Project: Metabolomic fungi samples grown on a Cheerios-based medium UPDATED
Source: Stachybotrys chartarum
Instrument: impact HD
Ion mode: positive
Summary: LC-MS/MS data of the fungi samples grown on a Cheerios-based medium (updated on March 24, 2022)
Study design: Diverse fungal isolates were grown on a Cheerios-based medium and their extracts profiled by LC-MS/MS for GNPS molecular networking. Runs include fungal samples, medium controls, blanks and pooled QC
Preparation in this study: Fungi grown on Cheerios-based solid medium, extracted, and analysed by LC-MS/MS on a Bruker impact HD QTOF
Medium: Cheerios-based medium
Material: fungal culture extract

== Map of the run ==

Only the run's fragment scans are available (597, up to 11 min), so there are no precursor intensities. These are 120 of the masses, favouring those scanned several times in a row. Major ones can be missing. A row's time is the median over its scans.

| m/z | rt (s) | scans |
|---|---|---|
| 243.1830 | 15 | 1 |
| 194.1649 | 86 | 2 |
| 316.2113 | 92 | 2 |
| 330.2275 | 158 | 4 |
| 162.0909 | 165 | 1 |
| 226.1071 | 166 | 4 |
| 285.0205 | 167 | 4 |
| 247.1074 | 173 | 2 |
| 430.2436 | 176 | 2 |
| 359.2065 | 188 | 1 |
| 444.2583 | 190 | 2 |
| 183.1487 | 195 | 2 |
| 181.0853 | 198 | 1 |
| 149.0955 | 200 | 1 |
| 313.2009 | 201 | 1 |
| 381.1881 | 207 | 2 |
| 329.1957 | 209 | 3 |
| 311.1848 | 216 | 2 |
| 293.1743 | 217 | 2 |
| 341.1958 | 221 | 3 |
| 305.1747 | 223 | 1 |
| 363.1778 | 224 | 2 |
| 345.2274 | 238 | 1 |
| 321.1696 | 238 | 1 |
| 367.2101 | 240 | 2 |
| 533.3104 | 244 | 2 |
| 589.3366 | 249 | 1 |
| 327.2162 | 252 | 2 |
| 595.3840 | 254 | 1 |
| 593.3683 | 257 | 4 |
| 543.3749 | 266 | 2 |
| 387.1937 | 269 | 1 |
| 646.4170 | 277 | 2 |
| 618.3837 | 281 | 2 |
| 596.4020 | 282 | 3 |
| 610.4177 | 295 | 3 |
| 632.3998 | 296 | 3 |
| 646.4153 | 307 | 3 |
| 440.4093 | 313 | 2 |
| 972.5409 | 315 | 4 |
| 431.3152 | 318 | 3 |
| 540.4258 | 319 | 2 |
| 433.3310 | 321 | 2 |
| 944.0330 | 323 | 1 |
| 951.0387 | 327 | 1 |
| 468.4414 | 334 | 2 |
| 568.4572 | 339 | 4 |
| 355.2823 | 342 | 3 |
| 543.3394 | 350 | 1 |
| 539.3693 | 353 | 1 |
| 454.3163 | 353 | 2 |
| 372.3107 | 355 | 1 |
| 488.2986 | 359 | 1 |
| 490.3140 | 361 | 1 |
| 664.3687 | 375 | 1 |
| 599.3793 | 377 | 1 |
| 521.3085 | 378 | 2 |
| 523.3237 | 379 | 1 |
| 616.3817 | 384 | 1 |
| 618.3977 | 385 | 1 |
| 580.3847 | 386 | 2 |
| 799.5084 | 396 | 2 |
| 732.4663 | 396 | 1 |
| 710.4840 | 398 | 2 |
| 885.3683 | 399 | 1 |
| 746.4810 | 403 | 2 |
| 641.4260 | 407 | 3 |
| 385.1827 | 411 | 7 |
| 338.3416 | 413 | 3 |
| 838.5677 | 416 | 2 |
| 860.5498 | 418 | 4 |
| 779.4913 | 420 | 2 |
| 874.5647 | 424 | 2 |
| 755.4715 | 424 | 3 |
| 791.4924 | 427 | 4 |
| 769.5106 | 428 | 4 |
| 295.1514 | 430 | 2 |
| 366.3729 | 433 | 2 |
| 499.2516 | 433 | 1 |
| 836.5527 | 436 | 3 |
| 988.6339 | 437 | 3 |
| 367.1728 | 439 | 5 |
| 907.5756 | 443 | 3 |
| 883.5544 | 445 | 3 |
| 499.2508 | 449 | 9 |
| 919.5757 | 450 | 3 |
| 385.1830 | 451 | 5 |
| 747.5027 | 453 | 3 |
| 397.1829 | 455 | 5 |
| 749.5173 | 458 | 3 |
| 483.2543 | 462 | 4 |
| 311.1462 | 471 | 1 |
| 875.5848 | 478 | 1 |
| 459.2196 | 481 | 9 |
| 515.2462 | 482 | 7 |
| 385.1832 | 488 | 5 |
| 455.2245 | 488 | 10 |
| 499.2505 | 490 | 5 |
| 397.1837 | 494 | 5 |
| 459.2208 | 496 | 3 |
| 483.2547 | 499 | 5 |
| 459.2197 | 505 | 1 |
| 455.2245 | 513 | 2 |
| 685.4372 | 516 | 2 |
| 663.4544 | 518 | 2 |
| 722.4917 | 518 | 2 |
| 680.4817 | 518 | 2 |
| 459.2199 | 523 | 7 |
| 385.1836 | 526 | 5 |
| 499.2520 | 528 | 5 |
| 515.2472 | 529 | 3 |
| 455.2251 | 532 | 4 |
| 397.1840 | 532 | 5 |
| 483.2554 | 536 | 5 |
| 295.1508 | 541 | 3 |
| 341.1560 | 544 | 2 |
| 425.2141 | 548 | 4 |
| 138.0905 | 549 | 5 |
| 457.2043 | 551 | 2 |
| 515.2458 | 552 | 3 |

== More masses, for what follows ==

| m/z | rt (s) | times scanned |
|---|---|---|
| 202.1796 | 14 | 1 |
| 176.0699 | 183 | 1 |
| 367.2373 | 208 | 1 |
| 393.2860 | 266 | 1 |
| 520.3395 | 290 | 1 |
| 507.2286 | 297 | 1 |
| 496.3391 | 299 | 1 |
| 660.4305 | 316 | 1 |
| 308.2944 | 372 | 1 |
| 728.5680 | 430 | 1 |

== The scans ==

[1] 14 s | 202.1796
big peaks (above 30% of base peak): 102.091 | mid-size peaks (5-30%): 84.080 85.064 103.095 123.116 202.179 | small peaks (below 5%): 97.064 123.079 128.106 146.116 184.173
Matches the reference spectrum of 4-Hydroxy-1-(2-hydroxyethyl)-2,2,6,6-tetramethylpiperidine. Formula C11H23NO2, ion [M+H]+, structure N1(CCO)C(C)(C)CC(O)CC1(C)C.
Annotated peaks: 202.179 precursor; 146.116 C7H16NO2+; 128.106 C7H14NO+; 123.116 C9H15+; 102.091 C5H12NO+; 85.064 C5H9O+; 84.080 C5H10N+ tetrahydropyridinium (piperidine type)

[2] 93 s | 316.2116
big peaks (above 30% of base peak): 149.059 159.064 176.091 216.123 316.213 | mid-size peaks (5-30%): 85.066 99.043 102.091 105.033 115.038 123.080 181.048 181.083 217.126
Tentatively COC(=O)CCC(=O)OCCN1C(C)(C)CC(O)CC1(C)C or a related isomer (C16H29NO5, [M+H]+).
Ranked candidates for C16H29NO5 [M+H]+: COC(=O)CCC(=O)OCCN1C(C)(C)CC(O)CC1(C)C 41%; C=C(CC(=O)OC)OOCCN1C(C)(C)CC(O)CC1(C)C 7%; COC(=O)CCC(=O)OCCN1C(C)(C)CCC(O)C1(C)C 5%; other 47%
Annotated peaks: 316.213 precursor; 216.123 C10H18NO4+; 176.091 C7H14NO4+; 159.064 C7H11O4+; 149.059 C9H9O2+; 115.038 C5H7O3+; 105.033 C7H5O+; 102.091 C5H12NO+; 99.043 C5H7O2+; 85.066 C5H9O+

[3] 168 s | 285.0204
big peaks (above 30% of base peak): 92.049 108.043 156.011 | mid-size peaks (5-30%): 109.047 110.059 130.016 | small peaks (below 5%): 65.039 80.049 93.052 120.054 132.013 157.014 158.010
[M+H]+, C10H9ClN4O2S, Nc1ccc(S(=O)(=O)Nc2ccc(Cl)nn2)cc1, Sulfachloropyridazine [level 2].
Annotated peaks: 156.011 C6H6NO2S+ from *S(=O)(=O)c1ccc(N)cc1; 130.016 C4H5ClN3+ from *Nc1ccc(Cl)nn1; 110.059 C6H8NO+; 108.043 C6H6NO+; 92.049 C6H6N+ from *c1ccc(N)cc1; 80.049 C5H6N+; 65.039 C5H5+

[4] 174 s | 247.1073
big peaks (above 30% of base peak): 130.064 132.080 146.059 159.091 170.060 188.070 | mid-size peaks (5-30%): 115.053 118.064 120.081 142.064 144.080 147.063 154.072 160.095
[M+H]+, C13H14N2O3, CC(=O)NC(Cc1c[nH]c2ccccc12)C(=O)O, N-Acetyltryptophan [level 2].
Annotated peaks: 188.070 C11H10NO2+ from *C(Cc1c[nH]c2ccccc12)C(=O)O; 170.060 C11H8NO+; 159.091 C10H11N2+ tryptophan immonium; 146.059 C9H8NO+; 144.080 C10H10N+; 142.064 C10H8N+; 132.080 C9H10N+ from *Cc1c[nH]c2ccccc12; 118.064 C8H8N+ from *c1c[nH]c2ccccc12; 115.053 C9H7+

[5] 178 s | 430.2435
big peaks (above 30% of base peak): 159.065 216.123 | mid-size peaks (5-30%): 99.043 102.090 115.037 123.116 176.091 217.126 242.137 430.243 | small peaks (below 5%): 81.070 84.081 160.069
[M+H]+ of C21H35NO8, probably COC(=O)CCC(=O)OCCN1C(C)(C)CC(OC(=O)CCC(=O)OC)CC1(C)C.
Ranked candidates for C21H35NO8 [M+H]+: COC(=O)CCC(=O)OCCN1C(C)(C)CC(OC(=O)CCC(=O)OC)CC1(C)C 78%; other 22%
Annotated peaks: 430.243 precursor; 242.137 C12H20NO4+; 216.123 C10H18NO4+; 176.091 C7H14NO4+; 159.065 C7H11O4+ from *CCOC(=O)CCC(=O)OC; 123.116 C9H15+; 102.090 C5H12NO+; 99.043 C5H7O2+

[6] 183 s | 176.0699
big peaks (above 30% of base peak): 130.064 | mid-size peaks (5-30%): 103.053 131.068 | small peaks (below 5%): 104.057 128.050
[M+H]+ of C10H9NO2, probably Indole-3-acetic acid, O=C(O)Cc1c[nH]c2ccccc12. Likely class: Indoles and derivatives.
Ranked candidates for C10H9NO2 [M+H]+: Indole-3-acetic acid, O=C(O)Cc1c[nH]c2ccccc12 71%; other 29%
Annotated peaks: 130.064 C9H8N+ indolylmethyl (quinolinium); 103.053 C8H7+

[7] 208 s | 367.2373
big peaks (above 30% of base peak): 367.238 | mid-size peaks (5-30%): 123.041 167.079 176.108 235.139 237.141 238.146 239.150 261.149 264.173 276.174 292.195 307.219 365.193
[M+H]+ of C23H30N2O2, probably Fumigaclavine C, C=CC(C)(C)c1[nH]c2cccc3c2c1CC1C3C(OC(C)=O)C(C)CN1C. Likely class: Ergoline and derivatives.
Ranked candidates for C23H30N2O2 [M+H]+: Fumigaclavine C, C=CC(C)(C)c1[nH]c2cccc3c2c1CC1C3C(OC(C)=O)C(C)CN1C 85%; other 15%
Annotated peaks: 367.238 precursor; 292.195 C20H24N2+•; 276.174 C20H22N+; 264.173 C19H22N+; 261.149 C19H19N+•; 238.146 C16H18N2+•; 176.108 C11H14NO+

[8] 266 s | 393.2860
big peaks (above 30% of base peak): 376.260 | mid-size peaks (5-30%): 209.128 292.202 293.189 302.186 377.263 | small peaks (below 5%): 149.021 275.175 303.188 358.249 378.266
[M+NH4]+ of C21H33N3O3; best candidate, uncertain: CC(C)(C)C(=O)Nc1cc(NC(=O)C(C)(C)C)cc(NC(=O)C(C)(C)C)c1.
Ranked candidates for C21H33N3O3 [M+NH4]+: CC(C)(C)C(=O)Nc1cc(NC(=O)C(C)(C)C)cc(NC(=O)C(C)(C)C)c1 67%; N-[3,5-bis(2-methylbutanoylamino)phenyl]-2-methylbutanamide, CCC(C)C(=O)Nc1cc(NC(=O)C(C)CC)cc(NC(=O)C(C)CC)c1 5%; other 28%
Annotated peaks: 376.260 C21H34N3O3+; 302.186 C19H26O3+•; 292.202 C16H26N3O2+; 209.128 C11H17N2O2+

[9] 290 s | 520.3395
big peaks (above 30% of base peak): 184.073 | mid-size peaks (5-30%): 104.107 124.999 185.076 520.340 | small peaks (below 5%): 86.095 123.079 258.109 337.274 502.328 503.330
Lipid: LPC 18:2 (C26H50NO7P, [M+H]+).
Annotated peaks: 520.340 precursor; 184.073 C5H15NO4P+; 124.999 C2H6O4P+; 104.107 C5H14NO+; 86.095 C5H12N+

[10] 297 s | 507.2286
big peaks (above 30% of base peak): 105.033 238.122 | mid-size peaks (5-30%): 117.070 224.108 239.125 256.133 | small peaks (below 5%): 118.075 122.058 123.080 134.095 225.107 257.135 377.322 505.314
Asperphenamate, C32H30N2O4, [M+H]+, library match (level 2). SMILES O=C(NC(COC(=O)C(Cc1ccccc1)NC(=O)c1ccccc1)Cc1ccccc1)c1ccccc1.
Annotated peaks: 256.133 C16H18NO2+; 238.122 C16H16NO+ from *CC(Cc1ccccc1)NC(=O)c1ccccc1; 224.108 C15H14NO+ from *C(Cc1ccccc1)NC(=O)c1ccccc1; 134.095 C9H12N+; 117.070 C9H9+; 105.033 C7H5O+ benzoyl

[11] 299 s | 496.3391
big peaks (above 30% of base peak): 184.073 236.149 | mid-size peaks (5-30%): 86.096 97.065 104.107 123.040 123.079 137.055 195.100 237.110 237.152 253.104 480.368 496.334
[M+H]+ of LPC 16:0, C24H50NO7P (rule-based lipid annotation).
Annotated peaks: 496.334 precursor; 195.100 C11H15O3+; 184.073 C5H15NO4P+; 104.107 C5H14NO+; 97.065 C6H9O+; 86.096 C5H12N+

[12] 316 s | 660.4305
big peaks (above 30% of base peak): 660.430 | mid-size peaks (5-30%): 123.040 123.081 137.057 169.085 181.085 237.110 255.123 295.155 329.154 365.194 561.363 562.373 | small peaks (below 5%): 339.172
Tentatively Isariin, CCCCCCCCCC1CC(=O)NCC(=O)NC(C(C)C)C(=O)NC(CC(C)C)C(=O)NC(C)C(=O)NC(C(C)C)C(=O)O1 or a related isomer (C33H59N5O7, [M+Na]+). A better scan would help confirm this.
Ranked candidates for C33H59N5O7 [M+Na]+: Isariin, CCCCCCCCCC1CC(=O)NCC(=O)NC(C(C)C)C(=O)NC(CC(C)C)C(=O)NC(C)C(=O)NC(C(C)C)C(=O)O1 13%; CCCCCCCC(C)C1CC(=O)NCC(=O)NC(C(C)C)C(=O)NC(CC(C)C)C(=O)NC(C)C(=O)NC(C(C)C)C(=O)O1 (in silico) 4%; other 83%
Annotated peaks: 660.430 precursor; 181.085 C10H13O3+; 137.057 C6H10NaO2+

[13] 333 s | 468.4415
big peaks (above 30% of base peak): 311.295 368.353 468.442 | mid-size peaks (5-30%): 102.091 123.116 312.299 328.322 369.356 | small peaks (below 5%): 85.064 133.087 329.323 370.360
Tentatively CCCCCCCCCCCCCCCCCC(=O)OCCN1C(C)(C)CC(O)CC1(C)C or a related isomer (C29H57NO3, [M+H]+).
Annotated peaks: 468.442 precursor; 368.353 C23H46NO2+; 328.322 C20H42NO2+; 311.295 C20H39O2+; 123.116 C9H15+; 102.091 C5H12NO+

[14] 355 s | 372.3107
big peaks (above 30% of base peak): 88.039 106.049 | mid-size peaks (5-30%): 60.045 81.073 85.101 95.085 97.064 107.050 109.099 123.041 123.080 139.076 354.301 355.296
Tentative: Ser-C18:0 (C21H41NO4, [M+H]+), C(CCC)CCCCCCCCCCCCCC(=O)NC(CO)C(=O)O, or a close isomer. The spectrum does not place double bonds or branches.
Annotated peaks: 354.301 C21H40NO3+; 106.049 C3H8NO3+; 95.085 C7H11+; 88.039 C3H6NO2+; 85.101 C6H13+

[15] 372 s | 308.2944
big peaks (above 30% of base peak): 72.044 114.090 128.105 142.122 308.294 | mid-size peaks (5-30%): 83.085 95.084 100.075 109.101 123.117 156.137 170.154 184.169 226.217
A weak lead: FA 18:2 amide of dimethylamine, C20H37NO, [M+H]+.
Annotated peaks: 308.294 precursor; 226.217 C14H28NO+; 184.169 C11H22NO+; 170.154 C10H20NO+; 156.137 C9H18NO+; 142.122 C8H16NO+; 123.117 C9H15+; 114.090 C6H12NO+; 109.101 C8H13+; 100.075 C5H10NO+; 95.084 C7H11+; 83.085 C6H11+; 72.044 C3H6NO+

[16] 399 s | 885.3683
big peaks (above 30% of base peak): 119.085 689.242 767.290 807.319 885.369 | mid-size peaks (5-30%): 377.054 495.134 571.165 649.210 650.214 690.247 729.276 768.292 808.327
[M+H]+ of C53H58O8P2; best candidate, uncertain: CC(C)(c1ccccc1)c1ccc(OP2(=O)OCC3(CO2)COP(=O)(Oc2ccc(C(C)(C)c4ccccc4)cc2C(C)(C)c2ccccc2)OC3)c(C(C)(C)c2ccccc2)c1.
Ranked candidates for C53H58O8P2 [M+H]+: CC(C)(c1ccccc1)c1ccc(OP2(=O)OCC3(CO2)COP(=O)(Oc2ccc(C(C)(C)c4ccccc4)cc2C(C)(C)c2ccccc2)OC3)c(C(C)(C)c2ccccc2)c1 55%; other 45%
Annotated peaks: 885.369 precursor; 808.327 C47H54O8P2+•; 807.319 C47H53O8P2+; 729.276 C41H47O8P2+; 119.085 C9H11+

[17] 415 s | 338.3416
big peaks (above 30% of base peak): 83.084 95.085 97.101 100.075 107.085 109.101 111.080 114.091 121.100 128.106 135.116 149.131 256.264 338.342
FA 22:1 amide, C22H43NO, [M+H]+ (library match).
Annotated peaks: 338.342 precursor; 149.131 C11H17+; 135.116 C10H15+; 128.106 C7H14NO+; 121.100 C9H13+; 114.091 C6H12NO+; 111.080 C7H11O+; 109.101 C8H13+; 107.085 C8H11+; 100.075 C5H10NO+; 97.101 C7H13+; 95.085 C7H11+; 83.084 C6H11+

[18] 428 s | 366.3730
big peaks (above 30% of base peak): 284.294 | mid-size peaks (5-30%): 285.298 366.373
[M+H]+ of C24H47NO; probably N-cyclohexyloctadecanamide, CCCCCCCCCCCCCCCCCC(=O)NC1CCCCC1 or a near isomer. Likely class: Fatty Acyls.
Annotated peaks: 366.373 precursor; 284.294 C18H38NO+

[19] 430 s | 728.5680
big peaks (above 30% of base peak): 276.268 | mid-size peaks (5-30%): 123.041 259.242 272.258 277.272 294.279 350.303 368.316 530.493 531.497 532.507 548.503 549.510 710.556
Lipid HexCer 35:2;O3 (C41H77NO9, [M+H]+); chains and positions are not fixed.
Annotated peaks: 710.556 C41H76NO8+; 548.503 C35H66NO3+; 532.507 C35H66NO2+; 530.493 C35H64NO2+; 368.316 C22H42NO3+; 350.303 C22H40NO2+; 294.279 C19H36NO+; 276.268 C19H34N+; 272.258 C16H34NO2+; 259.242 C19H31+

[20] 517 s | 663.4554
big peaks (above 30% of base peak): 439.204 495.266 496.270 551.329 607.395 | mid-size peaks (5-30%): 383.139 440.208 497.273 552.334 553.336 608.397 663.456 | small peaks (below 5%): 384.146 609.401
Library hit: Tris(2,4-di-tert-butylphenyl)phosphate; C42H63O4P; [M+H]+; CC(C)(C)c1ccc(OP(=O)(Oc2ccc(C(C)(C)C)cc2C(C)(C)C)Oc2ccc(C(C)(C)C)cc2C(C)(C)C)c(C(C)(C)C)c1.
Annotated peaks: 663.456 precursor; 551.329 C34H48O4P+; 495.266 C30H40O4P+; 439.204 C26H32O4P+; 383.139 C22H24O4P+

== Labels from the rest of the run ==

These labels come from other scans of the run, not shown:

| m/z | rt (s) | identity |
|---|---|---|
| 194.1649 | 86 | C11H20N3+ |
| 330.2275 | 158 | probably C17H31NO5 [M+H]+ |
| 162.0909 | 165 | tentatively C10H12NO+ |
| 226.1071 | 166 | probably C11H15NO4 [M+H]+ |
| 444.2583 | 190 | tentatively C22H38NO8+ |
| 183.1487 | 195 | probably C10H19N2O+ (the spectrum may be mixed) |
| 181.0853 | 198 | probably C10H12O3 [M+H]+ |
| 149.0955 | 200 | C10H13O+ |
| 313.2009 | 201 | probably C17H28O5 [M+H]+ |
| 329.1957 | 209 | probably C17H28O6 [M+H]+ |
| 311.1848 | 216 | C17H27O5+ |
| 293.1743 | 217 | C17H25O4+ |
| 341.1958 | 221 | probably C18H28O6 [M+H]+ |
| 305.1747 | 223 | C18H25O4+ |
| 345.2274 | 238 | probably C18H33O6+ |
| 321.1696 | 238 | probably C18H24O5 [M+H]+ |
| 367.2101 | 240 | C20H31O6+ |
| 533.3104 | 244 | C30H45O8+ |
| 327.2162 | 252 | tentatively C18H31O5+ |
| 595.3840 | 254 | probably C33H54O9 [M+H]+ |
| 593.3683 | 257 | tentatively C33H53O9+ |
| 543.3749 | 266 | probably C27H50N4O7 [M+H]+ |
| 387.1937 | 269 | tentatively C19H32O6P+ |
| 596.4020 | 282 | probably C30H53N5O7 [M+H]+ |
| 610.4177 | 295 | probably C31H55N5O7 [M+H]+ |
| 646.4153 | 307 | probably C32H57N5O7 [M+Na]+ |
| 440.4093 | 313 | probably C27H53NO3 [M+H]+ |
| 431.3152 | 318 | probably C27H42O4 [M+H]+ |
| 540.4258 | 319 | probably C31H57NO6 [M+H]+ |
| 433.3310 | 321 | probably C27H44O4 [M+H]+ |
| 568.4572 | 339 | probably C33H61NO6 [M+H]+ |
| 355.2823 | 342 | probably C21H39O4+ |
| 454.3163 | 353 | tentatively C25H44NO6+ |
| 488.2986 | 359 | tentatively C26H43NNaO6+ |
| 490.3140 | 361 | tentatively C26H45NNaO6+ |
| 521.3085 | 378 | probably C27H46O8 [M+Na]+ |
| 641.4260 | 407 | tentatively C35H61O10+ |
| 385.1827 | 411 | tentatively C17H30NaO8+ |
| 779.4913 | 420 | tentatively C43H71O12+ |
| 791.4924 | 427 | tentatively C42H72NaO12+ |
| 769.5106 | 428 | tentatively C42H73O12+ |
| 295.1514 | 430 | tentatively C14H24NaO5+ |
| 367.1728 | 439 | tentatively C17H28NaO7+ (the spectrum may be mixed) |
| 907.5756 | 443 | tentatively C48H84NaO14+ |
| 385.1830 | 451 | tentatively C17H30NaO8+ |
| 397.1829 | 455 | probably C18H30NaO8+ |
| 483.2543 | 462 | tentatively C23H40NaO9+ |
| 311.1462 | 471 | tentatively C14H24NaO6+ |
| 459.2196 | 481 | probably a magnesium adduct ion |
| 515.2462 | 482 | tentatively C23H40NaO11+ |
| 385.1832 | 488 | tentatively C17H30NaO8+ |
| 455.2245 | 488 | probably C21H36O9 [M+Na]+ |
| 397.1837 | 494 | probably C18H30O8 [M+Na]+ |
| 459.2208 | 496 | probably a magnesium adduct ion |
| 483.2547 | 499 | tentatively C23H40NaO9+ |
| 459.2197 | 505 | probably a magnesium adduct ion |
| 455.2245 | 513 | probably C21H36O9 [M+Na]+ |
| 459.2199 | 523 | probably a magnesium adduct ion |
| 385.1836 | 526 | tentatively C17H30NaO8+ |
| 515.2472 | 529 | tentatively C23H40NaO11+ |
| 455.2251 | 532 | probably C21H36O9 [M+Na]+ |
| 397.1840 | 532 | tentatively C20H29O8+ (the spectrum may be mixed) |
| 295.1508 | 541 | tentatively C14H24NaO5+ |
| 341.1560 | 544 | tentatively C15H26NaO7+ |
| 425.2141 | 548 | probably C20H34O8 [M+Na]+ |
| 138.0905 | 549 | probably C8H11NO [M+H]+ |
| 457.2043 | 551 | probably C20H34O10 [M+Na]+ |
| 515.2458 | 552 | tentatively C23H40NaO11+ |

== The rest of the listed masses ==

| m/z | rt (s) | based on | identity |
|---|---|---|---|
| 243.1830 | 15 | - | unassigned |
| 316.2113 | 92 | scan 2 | tentatively COC(=O)CCC(=O)OCCN1C(C)(C)CC(O)CC1(C)C or an isomer, C16H29NO5 [M+H]+, usually a lab contaminant |
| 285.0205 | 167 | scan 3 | putatively Sulfachloropyridazine, C10H9ClN4O2S [M+H]+, often an added standard |
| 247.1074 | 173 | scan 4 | putatively N-Acetyltryptophan, C13H14N2O3 [M+H]+ |
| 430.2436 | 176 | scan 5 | likely COC(=O)CCC(=O)OCCN1C(C)(C)CC(OC(=O)CCC(=O)OC)CC1(C)C, C21H35NO8 [M+H]+, usually a lab contaminant |
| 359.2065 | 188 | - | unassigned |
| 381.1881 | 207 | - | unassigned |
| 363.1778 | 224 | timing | probably [M+Na]+ of the molecule that gives 341.1958 (C18H28O6) |
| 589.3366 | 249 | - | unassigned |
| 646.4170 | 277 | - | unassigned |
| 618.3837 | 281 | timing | probably [M+Na]+ of the molecule that gives 596.4020 (C30H53N5O7) |
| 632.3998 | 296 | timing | probably [M+Na]+ of the molecule that gives 610.4177 (C31H55N5O7) |
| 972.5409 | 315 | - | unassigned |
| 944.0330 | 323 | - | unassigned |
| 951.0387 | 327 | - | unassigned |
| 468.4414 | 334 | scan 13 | tentatively CCCCCCCCCCCCCCCCCC(=O)OCCN1C(C)(C)CC(O)CC1(C)C or an isomer, C29H57NO3 [M+H]+, usually a lab contaminant |
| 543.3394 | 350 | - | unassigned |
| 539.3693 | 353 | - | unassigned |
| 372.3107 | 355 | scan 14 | tentatively Ser-C18:0 or an isomer, C21H41NO4 [M+H]+ |
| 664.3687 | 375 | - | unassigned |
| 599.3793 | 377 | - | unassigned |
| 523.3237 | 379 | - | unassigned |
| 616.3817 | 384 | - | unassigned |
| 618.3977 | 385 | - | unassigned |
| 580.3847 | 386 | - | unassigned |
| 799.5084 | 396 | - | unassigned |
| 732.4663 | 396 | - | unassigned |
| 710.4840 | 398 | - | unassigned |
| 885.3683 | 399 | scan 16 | tentatively CC(C)(c1ccccc1)c1ccc(OP2(=O)OCC3(CO2)COP(=O)(Oc2ccc(C(C)(C)c4ccccc4)cc2C(C)(C)c2ccccc2)OC3)c(C(C)(C)c2ccccc2)c1, C53H58O8P2 [M+H]+, usually a lab contaminant |
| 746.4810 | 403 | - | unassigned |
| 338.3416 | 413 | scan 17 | putatively FA 22:1 amide, C22H43NO [M+H]+, usually a lab contaminant |
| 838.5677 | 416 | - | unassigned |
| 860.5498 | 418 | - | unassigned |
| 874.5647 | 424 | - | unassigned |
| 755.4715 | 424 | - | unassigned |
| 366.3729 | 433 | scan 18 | likely N-cyclohexyloctadecanamide or an isomer, C24H47NO [M+H]+, usually a lab contaminant |
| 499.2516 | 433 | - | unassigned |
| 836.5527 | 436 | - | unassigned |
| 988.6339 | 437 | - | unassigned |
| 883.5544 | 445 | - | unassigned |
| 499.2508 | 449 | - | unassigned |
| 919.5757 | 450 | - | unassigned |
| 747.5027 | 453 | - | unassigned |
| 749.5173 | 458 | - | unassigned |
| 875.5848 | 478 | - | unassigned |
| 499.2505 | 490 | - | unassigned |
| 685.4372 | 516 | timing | probably [M+Na]+ of the molecule that gives 663.4544 (putatively Tris(2,4-di-tert-butylphenyl)phosphate), usually a lab contaminant |
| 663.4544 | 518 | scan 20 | putatively Tris(2,4-di-tert-butylphenyl)phosphate, C42H63O4P [M+H]+, usually a lab contaminant |
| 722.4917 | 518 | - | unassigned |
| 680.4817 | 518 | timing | probably [M+NH4]+ of the molecule that gives 663.4544 (putatively Tris(2,4-di-tert-butylphenyl)phosphate), usually a lab contaminant |
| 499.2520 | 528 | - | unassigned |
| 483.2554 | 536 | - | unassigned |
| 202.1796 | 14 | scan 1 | putatively 4-Hydroxy-1-(2-hydroxyethyl)-2,2,6,6-tetramethylpiperidine, C11H23NO2 [M+H]+, usually a lab contaminant |
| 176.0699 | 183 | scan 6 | likely Indole-3-acetic acid, C10H9NO2 [M+H]+ |
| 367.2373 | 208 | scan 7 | likely Fumigaclavine C, C23H30N2O2 [M+H]+ |
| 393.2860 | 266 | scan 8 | tentatively CC(C)(C)C(=O)Nc1cc(NC(=O)C(C)(C)C)cc(NC(=O)C(C)(C)C)c1, C21H33N3O3 [M+NH4]+, usually a lab contaminant |
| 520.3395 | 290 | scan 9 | LPC 18:2, C26H50NO7P [M+H]+ |
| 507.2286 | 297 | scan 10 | putatively Asperphenamate, C32H30N2O4 [M+H]+ |
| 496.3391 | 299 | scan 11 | LPC 16:0, C24H50NO7P [M+H]+ |
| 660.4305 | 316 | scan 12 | tentatively Isariin or an isomer, C33H59N5O7 [M+Na]+ |
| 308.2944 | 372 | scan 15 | tentatively FA 18:2 amide of dimethylamine, C20H37NO [M+H]+ |
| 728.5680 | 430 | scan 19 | HexCer 35:2;O3, C41H77NO9 [M+H]+ |

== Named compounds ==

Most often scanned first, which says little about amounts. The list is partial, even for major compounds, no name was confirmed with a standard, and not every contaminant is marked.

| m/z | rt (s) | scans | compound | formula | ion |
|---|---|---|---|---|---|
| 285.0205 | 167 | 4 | putatively Sulfachloropyridazine, often an added standard | C10H9ClN4O2S | [M+H]+ |
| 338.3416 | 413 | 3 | putatively FA 22:1 amide, usually a lab contaminant | C22H43NO | [M+H]+ |
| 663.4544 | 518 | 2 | putatively Tris(2,4-di-tert-butylphenyl)phosphate, usually a lab contaminant | C42H63O4P | [M+H]+ |
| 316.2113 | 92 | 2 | tentatively COC(=O)CCC(=O)OCCN1C(C)(C)CC(O)CC1(C)C or an isomer, usually a lab contaminant | C16H29NO5 | [M+H]+ |
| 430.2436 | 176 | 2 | likely COC(=O)CCC(=O)OCCN1C(C)(C)CC(OC(=O)CCC(=O)OC)CC1(C)C, usually a lab contaminant | C21H35NO8 | [M+H]+ |
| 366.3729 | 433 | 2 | likely N-cyclohexyloctadecanamide or an isomer, usually a lab contaminant | C24H47NO | [M+H]+ |
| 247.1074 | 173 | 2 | putatively N-Acetyltryptophan | C13H14N2O3 | [M+H]+ |
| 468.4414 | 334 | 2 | tentatively CCCCCCCCCCCCCCCCCC(=O)OCCN1C(C)(C)CC(O)CC1(C)C or an isomer, usually a lab contaminant | C29H57NO3 | [M+H]+ |
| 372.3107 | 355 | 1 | tentatively Ser-C18:0 or an isomer | C21H41NO4 | [M+H]+ |
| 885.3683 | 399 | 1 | tentatively CC(C)(c1ccccc1)c1ccc(OP2(=O)OCC3(CO2)COP(=O)(Oc2ccc(C(C)(C)c4ccccc4)cc2C(C)(C)c2ccccc2)OC3)c(C(C)(C)c2ccccc2)c1, usually a lab contaminant | C53H58O8P2 | [M+H]+ |
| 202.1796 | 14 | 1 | putatively 4-Hydroxy-1-(2-hydroxyethyl)-2,2,6,6-tetramethylpiperidine, usually a lab contaminant | C11H23NO2 | [M+H]+ |
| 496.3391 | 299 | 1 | LPC 16:0 | C24H50NO7P | [M+H]+ |
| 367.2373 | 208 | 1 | likely Fumigaclavine C | C23H30N2O2 | [M+H]+ |
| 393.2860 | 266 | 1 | tentatively CC(C)(C)C(=O)Nc1cc(NC(=O)C(C)(C)C)cc(NC(=O)C(C)(C)C)c1, usually a lab contaminant | C21H33N3O3 | [M+NH4]+ |
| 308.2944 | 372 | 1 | tentatively FA 18:2 amide of dimethylamine | C20H37NO | [M+H]+ |
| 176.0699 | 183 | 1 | likely Indole-3-acetic acid | C10H9NO2 | [M+H]+ |
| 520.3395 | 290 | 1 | LPC 18:2 | C26H50NO7P | [M+H]+ |
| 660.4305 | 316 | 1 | tentatively Isariin or an isomer | C33H59N5O7 | [M+Na]+ |
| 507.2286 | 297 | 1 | putatively Asperphenamate | C32H30N2O4 | [M+H]+ |
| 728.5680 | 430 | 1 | HexCer 35:2;O3 | C41H77NO9 | [M+H]+ |